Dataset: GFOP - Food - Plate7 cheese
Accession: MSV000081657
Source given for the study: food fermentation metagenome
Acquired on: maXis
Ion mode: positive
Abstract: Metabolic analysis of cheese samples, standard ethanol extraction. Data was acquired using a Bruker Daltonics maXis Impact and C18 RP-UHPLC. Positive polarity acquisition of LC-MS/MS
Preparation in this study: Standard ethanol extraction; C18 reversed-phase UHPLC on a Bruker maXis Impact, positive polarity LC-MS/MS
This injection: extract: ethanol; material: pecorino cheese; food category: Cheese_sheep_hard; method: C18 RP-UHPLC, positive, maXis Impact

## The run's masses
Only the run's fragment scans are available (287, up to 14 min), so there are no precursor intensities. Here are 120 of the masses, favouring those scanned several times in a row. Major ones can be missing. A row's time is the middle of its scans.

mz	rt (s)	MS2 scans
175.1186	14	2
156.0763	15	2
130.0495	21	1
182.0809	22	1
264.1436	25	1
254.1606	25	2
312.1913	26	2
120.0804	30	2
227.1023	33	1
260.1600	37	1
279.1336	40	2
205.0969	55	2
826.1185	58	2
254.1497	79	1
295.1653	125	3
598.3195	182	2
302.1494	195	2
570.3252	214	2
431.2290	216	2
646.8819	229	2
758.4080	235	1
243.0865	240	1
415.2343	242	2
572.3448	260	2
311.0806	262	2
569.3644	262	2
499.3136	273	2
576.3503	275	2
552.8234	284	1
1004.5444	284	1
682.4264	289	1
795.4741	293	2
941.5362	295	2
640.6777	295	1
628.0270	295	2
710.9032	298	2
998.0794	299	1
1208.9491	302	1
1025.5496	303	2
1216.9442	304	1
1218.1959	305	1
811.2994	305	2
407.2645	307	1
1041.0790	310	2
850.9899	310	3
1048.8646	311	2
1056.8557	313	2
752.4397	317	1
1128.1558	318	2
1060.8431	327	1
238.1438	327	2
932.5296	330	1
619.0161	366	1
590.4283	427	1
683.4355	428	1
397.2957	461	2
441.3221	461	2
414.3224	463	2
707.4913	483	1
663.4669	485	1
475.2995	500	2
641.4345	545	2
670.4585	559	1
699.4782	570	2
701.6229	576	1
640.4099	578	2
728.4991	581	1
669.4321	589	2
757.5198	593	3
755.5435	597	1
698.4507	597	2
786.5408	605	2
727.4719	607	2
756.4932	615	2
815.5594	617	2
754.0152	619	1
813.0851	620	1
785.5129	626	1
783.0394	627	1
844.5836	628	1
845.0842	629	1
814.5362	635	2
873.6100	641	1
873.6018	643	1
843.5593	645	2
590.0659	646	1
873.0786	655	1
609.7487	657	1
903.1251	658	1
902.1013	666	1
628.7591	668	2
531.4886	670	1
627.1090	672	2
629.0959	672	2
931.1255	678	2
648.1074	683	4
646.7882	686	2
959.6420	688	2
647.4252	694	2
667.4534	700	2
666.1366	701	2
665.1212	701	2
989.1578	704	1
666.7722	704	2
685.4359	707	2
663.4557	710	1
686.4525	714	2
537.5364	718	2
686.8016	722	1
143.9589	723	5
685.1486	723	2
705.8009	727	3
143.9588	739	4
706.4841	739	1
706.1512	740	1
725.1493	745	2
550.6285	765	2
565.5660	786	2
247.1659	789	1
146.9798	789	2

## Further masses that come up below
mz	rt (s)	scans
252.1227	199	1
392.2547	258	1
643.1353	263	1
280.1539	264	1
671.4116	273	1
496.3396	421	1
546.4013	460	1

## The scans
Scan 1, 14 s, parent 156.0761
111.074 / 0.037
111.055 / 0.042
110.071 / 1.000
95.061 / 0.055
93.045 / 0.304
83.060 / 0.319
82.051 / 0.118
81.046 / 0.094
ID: [M+H]+, C6H9N3O2, NC(Cc1c[nH]cn1)C(=O)O, histidine [level 2].
Peaks:
  83.060 C4H7N2+ from *Cc1c[nH]cn1
  93.045 C5H5N2+ loss of CH5NO2
  95.061 C5H7N2+ loss of CH3NO2
  110.071 C5H8N3+ histidine immonium
  111.055 C5H7N2O+ loss of CH3NO

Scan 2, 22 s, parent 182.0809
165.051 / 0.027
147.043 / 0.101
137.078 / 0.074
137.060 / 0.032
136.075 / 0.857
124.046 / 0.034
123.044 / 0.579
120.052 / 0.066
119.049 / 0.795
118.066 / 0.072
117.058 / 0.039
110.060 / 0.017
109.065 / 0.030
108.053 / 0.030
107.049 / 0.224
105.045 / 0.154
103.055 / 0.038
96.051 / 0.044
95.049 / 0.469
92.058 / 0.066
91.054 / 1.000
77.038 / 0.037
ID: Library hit: Tyrosine; C9H11NO3; [M+H]+; NC(Cc1ccc(O)cc1)C(=O)O.
Peaks:
  77.038 C6H5+ phenyl
  91.054 C7H7+ benzyl/tropylium
  95.049 C6H7O+ from *c1ccc(O)cc1
  103.055 C8H7+ loss of CH5NO3
  107.049 C7H7O+ hydroxybenzyl
  109.065 C7H9O+ from *Cc1ccc(O)cc1
  119.049 C8H7O+ loss of CH5NO2
  123.044 C7H7O2+ loss of C2H5NO
  136.075 C8H10NO+ tyrosine immonium
  137.060 C8H9O2+ loss of CH3NO
  147.043 C9H7O2+ loss of H2O + NH3

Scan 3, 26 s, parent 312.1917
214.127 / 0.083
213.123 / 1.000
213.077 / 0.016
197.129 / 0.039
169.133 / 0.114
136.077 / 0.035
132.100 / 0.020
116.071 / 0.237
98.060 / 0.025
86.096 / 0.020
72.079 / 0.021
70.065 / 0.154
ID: [M+H]+ of C15H25N3O4. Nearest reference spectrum Val-pro-pro, CC(C)C(N)C(=O)N1CCCC1C(=O)N1CCCC1C(=O)O; the fit is partial, so an isomer is as likely.
Peaks:
  70.065 C4H8N+
  116.071 C5H10NO2+ loss of C10H16N2O2
  169.133 C9H17N2O+ loss of C6H9NO3
  197.129 C10H17N2O2+ loss of C5H9NO2
  213.123 C10H17N2O3+ loss of C5H9NO

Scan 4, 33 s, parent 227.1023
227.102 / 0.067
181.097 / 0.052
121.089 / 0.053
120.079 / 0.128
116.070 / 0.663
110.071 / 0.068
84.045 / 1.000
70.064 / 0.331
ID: [M+H]+ of C10H14N2O4; a weak lead is PyroGlu-Pro, O=C1CCC(C(=O)N2CCCC2C(=O)O)N1 or something close to it. Confidence 0.57. Class: Carboxylic acids and derivatives.
Peaks:
  70.064 C4H8N+ loss of C6H7NO4
  84.045 C4H6NO+ loss of C6H9NO3
  116.070 C5H10NO2+ loss of C5H5NO2
  181.097 C9H13N2O2+ loss of CH2O2
  227.102 C10H15N2O4+ precursor

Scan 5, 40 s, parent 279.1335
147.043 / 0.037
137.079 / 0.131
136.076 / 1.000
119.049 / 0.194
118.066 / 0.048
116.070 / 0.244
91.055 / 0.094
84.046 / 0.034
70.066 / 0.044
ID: Neutral formula C14H18N2O4 ([M+H]+); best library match tyrosyl-proline, SMILES NC(Cc1ccc(O)cc1)C(=O)N1CCCC1C(=O)O.
Peaks:
  116.070 C5H10NO2+ from *N1CCCC1C(=O)O
  118.066 C8H8N+ loss of C6H11NO4
  119.049 C8H7O+ loss of C6H12N2O3
  136.076 C8H10NO+ tyrosine immonium
  147.043 C9H7O2+ loss of C5H12N2O2

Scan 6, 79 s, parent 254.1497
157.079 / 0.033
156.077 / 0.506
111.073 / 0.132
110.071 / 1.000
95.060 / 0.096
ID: [M+H]+ of C12H19N3O3: 2-(hexanoylamino)-3-(1H-imidazol-5-yl)propanoic acid, CCCCCC(=O)NC(Cc1cnc[nH]1)C(=O)O, or an isomer much like it. Confidence 0.90.
Peaks:
  95.060 C5H7N2+ loss of C7H13NO3
  110.071 C5H8N3+ loss of C7H12O3
  156.077 C6H10N3O2+ loss of C6H10O
Chance of each structure for C12H19N3O3 [M+H]+:
  2-(hexanoylamino)-3-(1H-imidazol-5-yl)propanoic acid, CCCCCC(=O)NC(Cc1cnc[nH]1)C(=O)O 0.37
  His-C6:0, CCCCCC(=O)NC(Cc1ncc[nH]1)C(=O)O 0.04
  something else 0.59

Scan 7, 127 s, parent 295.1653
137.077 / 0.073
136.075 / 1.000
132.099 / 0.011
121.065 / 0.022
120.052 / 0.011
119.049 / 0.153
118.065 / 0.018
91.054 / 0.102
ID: C15H22N2O4, seen as [M+H]+. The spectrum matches H-Tyr-Leu-OH, CC(C)CC(NC(=O)C(N)Cc1ccc(O)cc1)C(=O)O (MSI level 2). The spectrum does not separate it from H-Tyr-Ile-OH (CCC(C)C(NC(=O)C(N)Cc1ccc(O)cc1)C(=O)O).
Peaks:
  91.054 C7H7+
  119.049 C8H7O+ loss of C7H16N2O3
  121.065 C8H9O+ loss of C7H14N2O3
  136.075 C8H10NO+ loss of C7H13NO3

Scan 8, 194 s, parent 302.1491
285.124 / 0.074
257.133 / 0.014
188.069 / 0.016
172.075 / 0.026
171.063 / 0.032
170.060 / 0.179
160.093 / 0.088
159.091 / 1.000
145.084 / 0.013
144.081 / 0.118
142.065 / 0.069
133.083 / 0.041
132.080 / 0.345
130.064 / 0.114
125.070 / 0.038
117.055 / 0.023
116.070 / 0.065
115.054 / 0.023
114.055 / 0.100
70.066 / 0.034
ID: Formula C16H19N3O3, ion [M+H]+. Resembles trp-pro (NC(Cc1c[nH]c2ccccc12)C(=O)N1CCCC1C(=O)O) but not peak for peak; possibly an isomer.
Peaks:
  132.080 C9H10N+ loss of C7H10N2O3
  144.081 C10H10N+ loss of C6H10N2O3
  159.091 C10H11N2+ loss of C6H9NO3
  170.060 C11H8NO+ loss of C5H12N2O2
  285.124 C16H17N2O3+ loss of NH3

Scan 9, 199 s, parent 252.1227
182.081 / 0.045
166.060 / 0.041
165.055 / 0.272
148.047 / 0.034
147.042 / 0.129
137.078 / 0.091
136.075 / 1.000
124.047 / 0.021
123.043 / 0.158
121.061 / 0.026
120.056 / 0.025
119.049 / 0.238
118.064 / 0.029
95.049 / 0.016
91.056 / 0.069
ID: Level 2: Tyr-C4:0 | C13H17NO4 | [M+H]+ | CCCC(=O)NC(Cc1ccc(O)cc1)C(=O)O.
Peaks:
  95.049 C6H7O+ from *c1ccc(O)cc1
  118.064 C8H8N+ loss of C5H10O4
  119.049 C8H7O+ loss of C5H11NO3
  123.043 C7H7O2+ loss of C6H11NO2
  136.075 C8H10NO+ tyrosine immonium
  165.055 C9H9O3+ from *C(Cc1ccc(O)cc1)C(=O)O
  182.081 C9H12NO3+ from *NC(Cc1ccc(O)cc1)C(=O)O

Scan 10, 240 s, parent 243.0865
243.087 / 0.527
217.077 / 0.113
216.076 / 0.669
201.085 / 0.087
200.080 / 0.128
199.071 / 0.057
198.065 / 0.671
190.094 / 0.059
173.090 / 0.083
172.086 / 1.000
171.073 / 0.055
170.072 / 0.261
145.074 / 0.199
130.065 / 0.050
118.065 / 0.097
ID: Level 2: lumichrome | C12H10N4O2 | [M+H]+ | Cc1cc2nc3[nH]c(=O)[nH]c(=O)c3nc2cc1C.
Peaks:
  118.065 C8H8N+ loss of C4H3N3O2
  130.065 C9H8N+ loss of C3H3N3O2
  172.086 C10H10N3+ loss of C2HNO2
  198.065 C11H8N3O+ loss of CH3NO
  216.076 C11H10N3O2+ loss of HCN
  243.087 C12H11N4O2+ precursor

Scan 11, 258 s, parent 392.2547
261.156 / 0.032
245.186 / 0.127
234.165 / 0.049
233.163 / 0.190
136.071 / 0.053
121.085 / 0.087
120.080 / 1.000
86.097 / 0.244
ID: [M+H]+ of C21H33N3O4; a weak lead is Phe-Leu-Ile, CCC(C)C(NC(=O)C(CC(C)C)NC(=O)C(N)Cc1ccccc1)C(=O)O or something close to it. Confidence 0.53.
Peaks:
  86.097 C5H12N+
  120.080 C8H10N+
  136.071 C3H10N3O3+
  233.163 C14H21N2O+ loss of C7H13NO3
  245.186 C12H25N2O3+ loss of C9H9NO

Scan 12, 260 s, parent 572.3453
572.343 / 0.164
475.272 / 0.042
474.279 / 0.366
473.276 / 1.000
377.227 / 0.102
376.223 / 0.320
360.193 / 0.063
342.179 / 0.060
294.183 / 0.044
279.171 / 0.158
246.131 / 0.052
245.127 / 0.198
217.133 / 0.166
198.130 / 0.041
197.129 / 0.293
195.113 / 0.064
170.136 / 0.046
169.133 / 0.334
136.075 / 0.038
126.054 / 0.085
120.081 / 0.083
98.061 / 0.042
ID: [M+H]+ of C30H45N5O6; a weak lead is CC(C)CC(NC(=O)C(Cc1ccccc1)NC(=O)C1CCCN1C(=O)C1CCCN1C(=O)C(N)C(C)C)C(=O)O or something close to it. Confidence 0.55.
Peaks:
  120.081 C8H10N+
  126.054 C6H8NO2+
  169.133 C9H17N2O+
  195.113 C10H15N2O2+
  217.133 C13H17N2O+
  245.127 C14H17N2O2+
  279.171 C15H23N2O3+
  342.179 C19H24N3O3+
  376.223 C20H30N3O4+ loss of C10H16N2O2
  572.343 C30H46N5O6+ precursor

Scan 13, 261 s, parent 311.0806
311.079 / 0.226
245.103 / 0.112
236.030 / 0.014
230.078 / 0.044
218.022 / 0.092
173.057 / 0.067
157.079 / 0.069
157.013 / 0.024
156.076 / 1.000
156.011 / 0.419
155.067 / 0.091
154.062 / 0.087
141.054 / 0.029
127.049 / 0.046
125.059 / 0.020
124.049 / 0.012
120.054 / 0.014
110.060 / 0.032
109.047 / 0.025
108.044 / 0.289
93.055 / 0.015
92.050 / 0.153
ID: Likely Sulfadimethoxine, COc1cc(NS(=O)(=O)c2ccc(N)cc2)nc(OC)n1 (C12H14N4O4S, [M+H]+). Confidence 0.79.
Peaks:
  92.050 C6H6N+ from *c1ccc(N)cc1
  108.044 C6H6NO+
  127.049 C5H7N2O2+ loss of C7H8N2O2S
  156.011 C6H6NO2S+ from *S(=O)(=O)c1ccc(N)cc1
  156.076 C6H10N3O2+ from *Nc1cc(OC)nc(OC)n1
  218.022 C6H8N3O4S+ from *S(=O)(=O)Nc1cc(OC)nc(OC)n1
  245.103 C12H13N4O2+ loss of H2O2S
  311.079 C12H15N4O4S+ precursor
Chance of each structure for C12H14N4O4S [M+H]+:
  Sulfadimethoxine, COc1cc(NS(=O)(=O)c2ccc(N)cc2)nc(OC)n1 0.79
  sulphamoprine, COc1cc(OC)nc(NS(=O)(=O)c2ccc(N)cc2)n1 0.09
  Sulfadoxine, COc1ncnc(NS(=O)(=O)c2ccc(N)cc2)c1OC 0.05
  something else 0.07

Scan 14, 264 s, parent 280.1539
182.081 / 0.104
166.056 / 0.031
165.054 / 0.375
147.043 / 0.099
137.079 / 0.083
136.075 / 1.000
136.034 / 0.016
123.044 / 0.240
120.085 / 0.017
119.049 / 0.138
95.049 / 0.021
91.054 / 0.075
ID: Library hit: CCCCCC(=O)NC(Cc1ccc(O)cc1)C(=O)O; C15H21NO4; [M+H]+.
Peaks:
  91.054 C7H7+ benzyl/tropylium
  95.049 C6H7O+ loss of C9H15NO3
  119.049 C8H7O+ loss of C7H15NO3
  123.044 C7H7O2+ loss of C8H15NO2
  136.075 C8H10NO+ tyrosine immonium
  147.043 C9H7O2+ loss of C6H15NO2
  165.054 C9H9O3+ from *C(Cc1ccc(O)cc1)C(=O)O
  182.081 C9H12NO3+ loss of C6H10O

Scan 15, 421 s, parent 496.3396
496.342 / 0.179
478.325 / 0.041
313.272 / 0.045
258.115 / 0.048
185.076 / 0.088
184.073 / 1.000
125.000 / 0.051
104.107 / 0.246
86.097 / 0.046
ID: LPC 16:0, C24H50NO7P, [M+H]+; lysophosphatidylcholine by its class-specific fragments.
Peaks:
  104.107 C5H14NO+
  125.000 C2H6O4P+
  184.073 C5H15NO4P+
  313.272 C19H37O3+ loss of C5H14NO4P
  496.342 C24H51NO7P+ precursor

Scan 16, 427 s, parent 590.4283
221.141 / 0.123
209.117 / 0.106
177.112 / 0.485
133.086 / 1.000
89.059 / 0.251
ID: Tentatively CCCCCCCCCc1ccc(OCCOCCOCCOCCOCCOCCOCCOCCO)cc1 (C31H56O9, [M+NH4]+). A better scan would help confirm this. Confidence 0.61.
Peaks:
  209.117 C12H17O3+
Chance of each structure for C31H56O9 [M+NH4]+:
  CCCCCCCCCc1ccc(OCCOCCOCCOCCOCCOCCOCCOCCO)cc1 0.61
  something else 0.39

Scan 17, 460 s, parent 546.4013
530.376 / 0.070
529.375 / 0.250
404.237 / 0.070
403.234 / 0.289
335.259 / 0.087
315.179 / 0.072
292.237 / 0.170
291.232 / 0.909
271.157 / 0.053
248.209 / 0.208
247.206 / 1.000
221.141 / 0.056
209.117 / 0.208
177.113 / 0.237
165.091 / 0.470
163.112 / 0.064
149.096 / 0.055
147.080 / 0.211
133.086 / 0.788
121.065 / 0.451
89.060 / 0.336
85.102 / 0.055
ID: [M+NH4]+ of C29H52O8; a weak lead is CCCCCCCCCc1ccc(OCCOCCOCCOCCOCCOCCOCCO)cc1 or something close to it. Confidence 0.52.
Peaks:
  85.102 C6H13+
  121.065 C8H9O+
  147.080 C10H11O+
  149.096 C10H13O+
  163.112 C11H15O+
  165.091 C10H13O2+
  209.117 C12H17O3+
  247.206 C17H27O+
  291.232 C19H31O2+
  315.179 C16H27O6+
  529.375 C29H53O8+ loss of NH3
Chance of each structure for C29H52O8 [M+NH4]+:
  CCCCCCCCCc1ccc(OCCOCCOCCOCCOCCOCCOCCO)cc1 0.22
  CCCCCCC(C)(C)c1ccc(OCCOCCOCCOCCOCCOCCOCCO)cc1 0.18
  something else 0.60

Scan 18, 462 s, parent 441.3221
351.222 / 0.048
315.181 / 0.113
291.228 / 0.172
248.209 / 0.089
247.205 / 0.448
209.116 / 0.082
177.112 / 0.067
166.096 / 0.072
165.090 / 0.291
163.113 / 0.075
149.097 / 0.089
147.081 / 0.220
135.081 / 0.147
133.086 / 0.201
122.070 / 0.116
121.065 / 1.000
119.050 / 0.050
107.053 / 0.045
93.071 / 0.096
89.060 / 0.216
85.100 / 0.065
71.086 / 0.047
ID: [M+H]+ of C25H44O6; a weak lead is CCCCCCCCCc1ccc(OCCOCCOCCOCCOCCO)cc1 or something close to it. Confidence 0.52.
Peaks:
  71.086 C5H11+
  85.100 C6H13+
  121.065 C8H9O+
  147.081 C10H11O+
  149.097 C10H13O+
  165.090 C10H13O2+
  209.116 C12H17O3+
  247.205 C17H27O+ loss of C8H18O5
Chance of each structure for C25H44O6 [M+H]+:
  CCCCCCCCCc1ccc(OCCOCCOCCOCCOCCO)cc1 0.21
  CCCCCCC(C)(C)c1ccc(OCCOCCOCCOCCOCCO)cc1 0.09
  CCC(C)CCC(CC)c1ccc(OCCOCCOCCOCCOCCO)cc1 0.04
  something else 0.66

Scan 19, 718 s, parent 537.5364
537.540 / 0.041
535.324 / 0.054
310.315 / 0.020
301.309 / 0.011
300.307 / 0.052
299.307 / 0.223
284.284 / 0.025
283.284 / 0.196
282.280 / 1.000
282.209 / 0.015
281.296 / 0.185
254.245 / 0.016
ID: [M+H]+ of C34H68N2O2; a weak lead is N-[2-(hexadecanoylamino)ethyl]hexadecanamide, CCCCCCCCCCCCCCCC(=O)NCCNC(=O)CCCCCCCCCCCCCCC or something close to it. A better scan would help confirm this. Confidence 0.57.
Peaks:
  282.280 C18H36NO+
  537.540 C34H69N2O2+ precursor

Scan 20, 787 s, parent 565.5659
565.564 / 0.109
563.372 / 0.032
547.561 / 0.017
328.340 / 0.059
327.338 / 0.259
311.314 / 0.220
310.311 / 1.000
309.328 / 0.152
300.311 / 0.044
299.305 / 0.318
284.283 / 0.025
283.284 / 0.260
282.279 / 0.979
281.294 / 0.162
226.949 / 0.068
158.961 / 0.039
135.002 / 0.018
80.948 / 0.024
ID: [M+H]+ of C36H72N2O2; a weak lead is N-[2-(hexadecanoylamino)ethyl]octadecanamide, CCCCCCCCCCCCCCCCCC(=O)NCCNC(=O)CCCCCCCCCCCCCCC or something close to it. A better scan would help confirm this. Confidence 0.59.
Peaks:
  281.294 C18H37N2+
  282.279 C18H36NO+
  299.305 C18H39N2O+
  310.311 C20H40NO+
  565.564 C36H73N2O2+ precursor

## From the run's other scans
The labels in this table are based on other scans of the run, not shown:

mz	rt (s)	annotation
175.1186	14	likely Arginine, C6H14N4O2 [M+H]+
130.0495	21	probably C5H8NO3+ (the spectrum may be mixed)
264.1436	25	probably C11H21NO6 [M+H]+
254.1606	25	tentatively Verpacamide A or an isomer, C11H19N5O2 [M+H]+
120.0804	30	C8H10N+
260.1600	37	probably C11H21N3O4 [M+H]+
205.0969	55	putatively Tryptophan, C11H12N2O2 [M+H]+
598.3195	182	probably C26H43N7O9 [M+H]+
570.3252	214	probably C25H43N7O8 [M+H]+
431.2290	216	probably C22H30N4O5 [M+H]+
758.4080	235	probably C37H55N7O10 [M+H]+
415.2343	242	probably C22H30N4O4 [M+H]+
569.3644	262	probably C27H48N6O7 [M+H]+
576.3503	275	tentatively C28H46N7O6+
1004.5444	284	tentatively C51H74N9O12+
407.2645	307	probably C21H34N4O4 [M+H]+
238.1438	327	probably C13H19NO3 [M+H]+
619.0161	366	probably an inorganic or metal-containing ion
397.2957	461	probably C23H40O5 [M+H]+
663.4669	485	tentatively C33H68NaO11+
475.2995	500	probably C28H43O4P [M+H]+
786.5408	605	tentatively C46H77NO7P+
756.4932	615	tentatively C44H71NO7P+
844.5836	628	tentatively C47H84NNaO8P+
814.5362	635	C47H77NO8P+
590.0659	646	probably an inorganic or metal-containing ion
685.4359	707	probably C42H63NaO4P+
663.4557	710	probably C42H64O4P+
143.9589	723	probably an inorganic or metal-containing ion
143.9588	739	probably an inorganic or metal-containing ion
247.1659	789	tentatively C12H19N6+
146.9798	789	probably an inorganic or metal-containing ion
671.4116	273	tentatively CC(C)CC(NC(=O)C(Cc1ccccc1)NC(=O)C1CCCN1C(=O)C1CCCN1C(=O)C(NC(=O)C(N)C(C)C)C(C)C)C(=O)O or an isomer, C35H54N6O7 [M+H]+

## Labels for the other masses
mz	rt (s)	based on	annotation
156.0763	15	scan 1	putatively histidine, C6H9N3O2 [M+H]+
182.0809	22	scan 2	putatively Tyrosine, C9H11NO3 [M+H]+
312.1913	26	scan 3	tentatively Val-pro-pro or an isomer, C15H25N3O4 [M+H]+
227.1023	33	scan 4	tentatively PyroGlu-Pro or an isomer, C10H14N2O4 [M+H]+
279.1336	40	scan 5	putatively tyrosyl-proline, C14H18N2O4 [M+H]+
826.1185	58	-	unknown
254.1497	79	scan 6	2-(hexanoylamino)-3-(1H-imidazol-5-yl)propanoic acid or an isomer, C12H19N3O3 [M+H]+
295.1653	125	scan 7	putatively H-Tyr-Leu-OH or an isomer, C15H22N2O4 [M+H]+
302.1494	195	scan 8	tentatively trp-pro or an isomer, C16H19N3O3 [M+H]+
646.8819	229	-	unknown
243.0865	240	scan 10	putatively lumichrome, C12H10N4O2 [M+H]+
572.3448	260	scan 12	tentatively CC(C)CC(NC(=O)C(Cc1ccccc1)NC(=O)C1CCCN1C(=O)C1CCCN1C(=O)C(N)C(C)C)C(=O)O or an isomer, C30H45N5O6 [M+H]+
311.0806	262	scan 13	likely Sulfadimethoxine, C12H14N4O4S [M+H]+, often an added standard
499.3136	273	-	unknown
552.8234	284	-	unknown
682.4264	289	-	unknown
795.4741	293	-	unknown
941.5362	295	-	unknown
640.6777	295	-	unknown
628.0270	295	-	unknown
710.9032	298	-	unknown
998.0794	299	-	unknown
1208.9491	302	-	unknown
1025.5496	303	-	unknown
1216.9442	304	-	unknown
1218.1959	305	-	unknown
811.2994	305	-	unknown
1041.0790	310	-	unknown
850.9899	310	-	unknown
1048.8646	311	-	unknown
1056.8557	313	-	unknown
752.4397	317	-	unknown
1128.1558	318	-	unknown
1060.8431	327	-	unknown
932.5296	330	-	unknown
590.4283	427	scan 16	tentatively CCCCCCCCCc1ccc(OCCOCCOCCOCCOCCOCCOCCOCCO)cc1, C31H56O9 [M+NH4]+, usually a lab contaminant
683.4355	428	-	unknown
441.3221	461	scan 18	tentatively CCCCCCCCCc1ccc(OCCOCCOCCOCCOCCO)cc1 or an isomer, C25H44O6 [M+H]+, usually a lab contaminant
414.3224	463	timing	probably [M+NH4]+ of the molecule that gives 397.2957 (C23H40O5)
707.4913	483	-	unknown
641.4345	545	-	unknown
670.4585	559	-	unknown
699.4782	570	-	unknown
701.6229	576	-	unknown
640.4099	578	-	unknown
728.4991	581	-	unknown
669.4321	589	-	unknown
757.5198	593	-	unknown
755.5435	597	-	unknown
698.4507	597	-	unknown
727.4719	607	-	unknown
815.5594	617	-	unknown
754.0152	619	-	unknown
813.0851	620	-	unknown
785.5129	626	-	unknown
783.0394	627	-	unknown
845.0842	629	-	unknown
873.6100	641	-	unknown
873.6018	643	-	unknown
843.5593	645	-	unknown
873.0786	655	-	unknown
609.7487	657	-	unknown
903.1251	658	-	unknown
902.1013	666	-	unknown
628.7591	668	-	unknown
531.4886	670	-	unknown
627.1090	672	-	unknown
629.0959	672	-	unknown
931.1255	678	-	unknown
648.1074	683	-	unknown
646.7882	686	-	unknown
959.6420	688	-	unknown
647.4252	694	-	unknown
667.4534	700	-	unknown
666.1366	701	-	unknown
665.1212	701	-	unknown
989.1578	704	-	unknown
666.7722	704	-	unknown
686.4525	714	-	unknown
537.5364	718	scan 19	tentatively N-[2-(hexadecanoylamino)ethyl]hexadecanamide or an isomer, C34H68N2O2 [M+H]+, usually a lab contaminant
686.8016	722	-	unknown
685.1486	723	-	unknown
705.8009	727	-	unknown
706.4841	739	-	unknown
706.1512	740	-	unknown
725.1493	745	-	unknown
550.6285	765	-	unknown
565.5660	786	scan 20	tentatively N-[2-(hexadecanoylamino)ethyl]octadecanamide or an isomer, C36H72N2O2 [M+H]+, usually a lab contaminant
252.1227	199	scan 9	putatively Tyr-C4:0, C13H17NO4 [M+H]+
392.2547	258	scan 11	tentatively Phe-Leu-Ile or an isomer, C21H33N3O4 [M+H]+
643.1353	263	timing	probably [2M+Na]+ of the molecule that gives 311.0806 (likely Sulfadimethoxine), often an added standard
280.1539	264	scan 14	putatively CCCCCC(=O)NC(Cc1ccc(O)cc1)C(=O)O, C15H21NO4 [M+H]+
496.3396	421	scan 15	LPC 16:0, C24H50NO7P [M+H]+
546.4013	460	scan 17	tentatively CCCCCCCCCc1ccc(OCCOCCOCCOCCOCCOCCOCCO)cc1 or an isomer, C29H52O8 [M+NH4]+, usually a lab contaminant

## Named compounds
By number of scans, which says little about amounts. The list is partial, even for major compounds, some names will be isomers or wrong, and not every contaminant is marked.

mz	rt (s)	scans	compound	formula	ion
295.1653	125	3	putatively H-Tyr-Leu-OH or an isomer	C15H22N2O4	[M+H]+
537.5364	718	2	tentatively N-[2-(hexadecanoylamino)ethyl]hexadecanamide or an isomer, usually a lab contaminant	C34H68N2O2	[M+H]+
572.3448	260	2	tentatively CC(C)CC(NC(=O)C(Cc1ccccc1)NC(=O)C1CCCN1C(=O)C1CCCN1C(=O)C(N)C(C)C)C(=O)O or an isomer	C30H45N5O6	[M+H]+
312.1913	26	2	tentatively Val-pro-pro or an isomer	C15H25N3O4	[M+H]+
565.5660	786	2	tentatively N-[2-(hexadecanoylamino)ethyl]octadecanamide or an isomer, usually a lab contaminant	C36H72N2O2	[M+H]+
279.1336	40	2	putatively tyrosyl-proline	C14H18N2O4	[M+H]+
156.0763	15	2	putatively histidine	C6H9N3O2	[M+H]+
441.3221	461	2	tentatively CCCCCCCCCc1ccc(OCCOCCOCCOCCOCCO)cc1 or an isomer, usually a lab contaminant	C25H44O6	[M+H]+
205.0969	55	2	putatively Tryptophan	C11H12N2O2	[M+H]+
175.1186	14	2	likely Arginine	C6H14N4O2	[M+H]+
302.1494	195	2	tentatively trp-pro or an isomer	C16H19N3O3	[M+H]+
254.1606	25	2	tentatively Verpacamide A or an isomer	C11H19N5O2	[M+H]+
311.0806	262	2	likely Sulfadimethoxine, often an added standard	C12H14N4O4S	[M+H]+
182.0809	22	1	putatively Tyrosine	C9H11NO3	[M+H]+
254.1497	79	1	2-(hexanoylamino)-3-(1H-imidazol-5-yl)propanoic acid or an isomer	C12H19N3O3	[M+H]+
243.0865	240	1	putatively lumichrome	C12H10N4O2	[M+H]+
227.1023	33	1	tentatively PyroGlu-Pro or an isomer	C10H14N2O4	[M+H]+
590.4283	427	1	tentatively CCCCCCCCCc1ccc(OCCOCCOCCOCCOCCOCCOCCOCCO)cc1, usually a lab contaminant	C31H56O9	[M+NH4]+
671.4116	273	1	tentatively CC(C)CC(NC(=O)C(Cc1ccccc1)NC(=O)C1CCCN1C(=O)C1CCCN1C(=O)C(NC(=O)C(N)C(C)C)C(C)C)C(=O)O or an isomer	C35H54N6O7	[M+H]+
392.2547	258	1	tentatively Phe-Leu-Ile or an isomer	C21H33N3O4	[M+H]+
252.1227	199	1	putatively Tyr-C4:0	C13H17NO4	[M+H]+
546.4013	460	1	tentatively CCCCCCCCCc1ccc(OCCOCCOCCOCCOCCOCCOCCO)cc1 or an isomer, usually a lab contaminant	C29H52O8	[M+NH4]+
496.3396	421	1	LPC 16:0	C24H50NO7P	[M+H]+
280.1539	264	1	putatively CCCCCC(=O)NC(Cc1ccc(O)cc1)C(=O)O	C15H21NO4	[M+H]+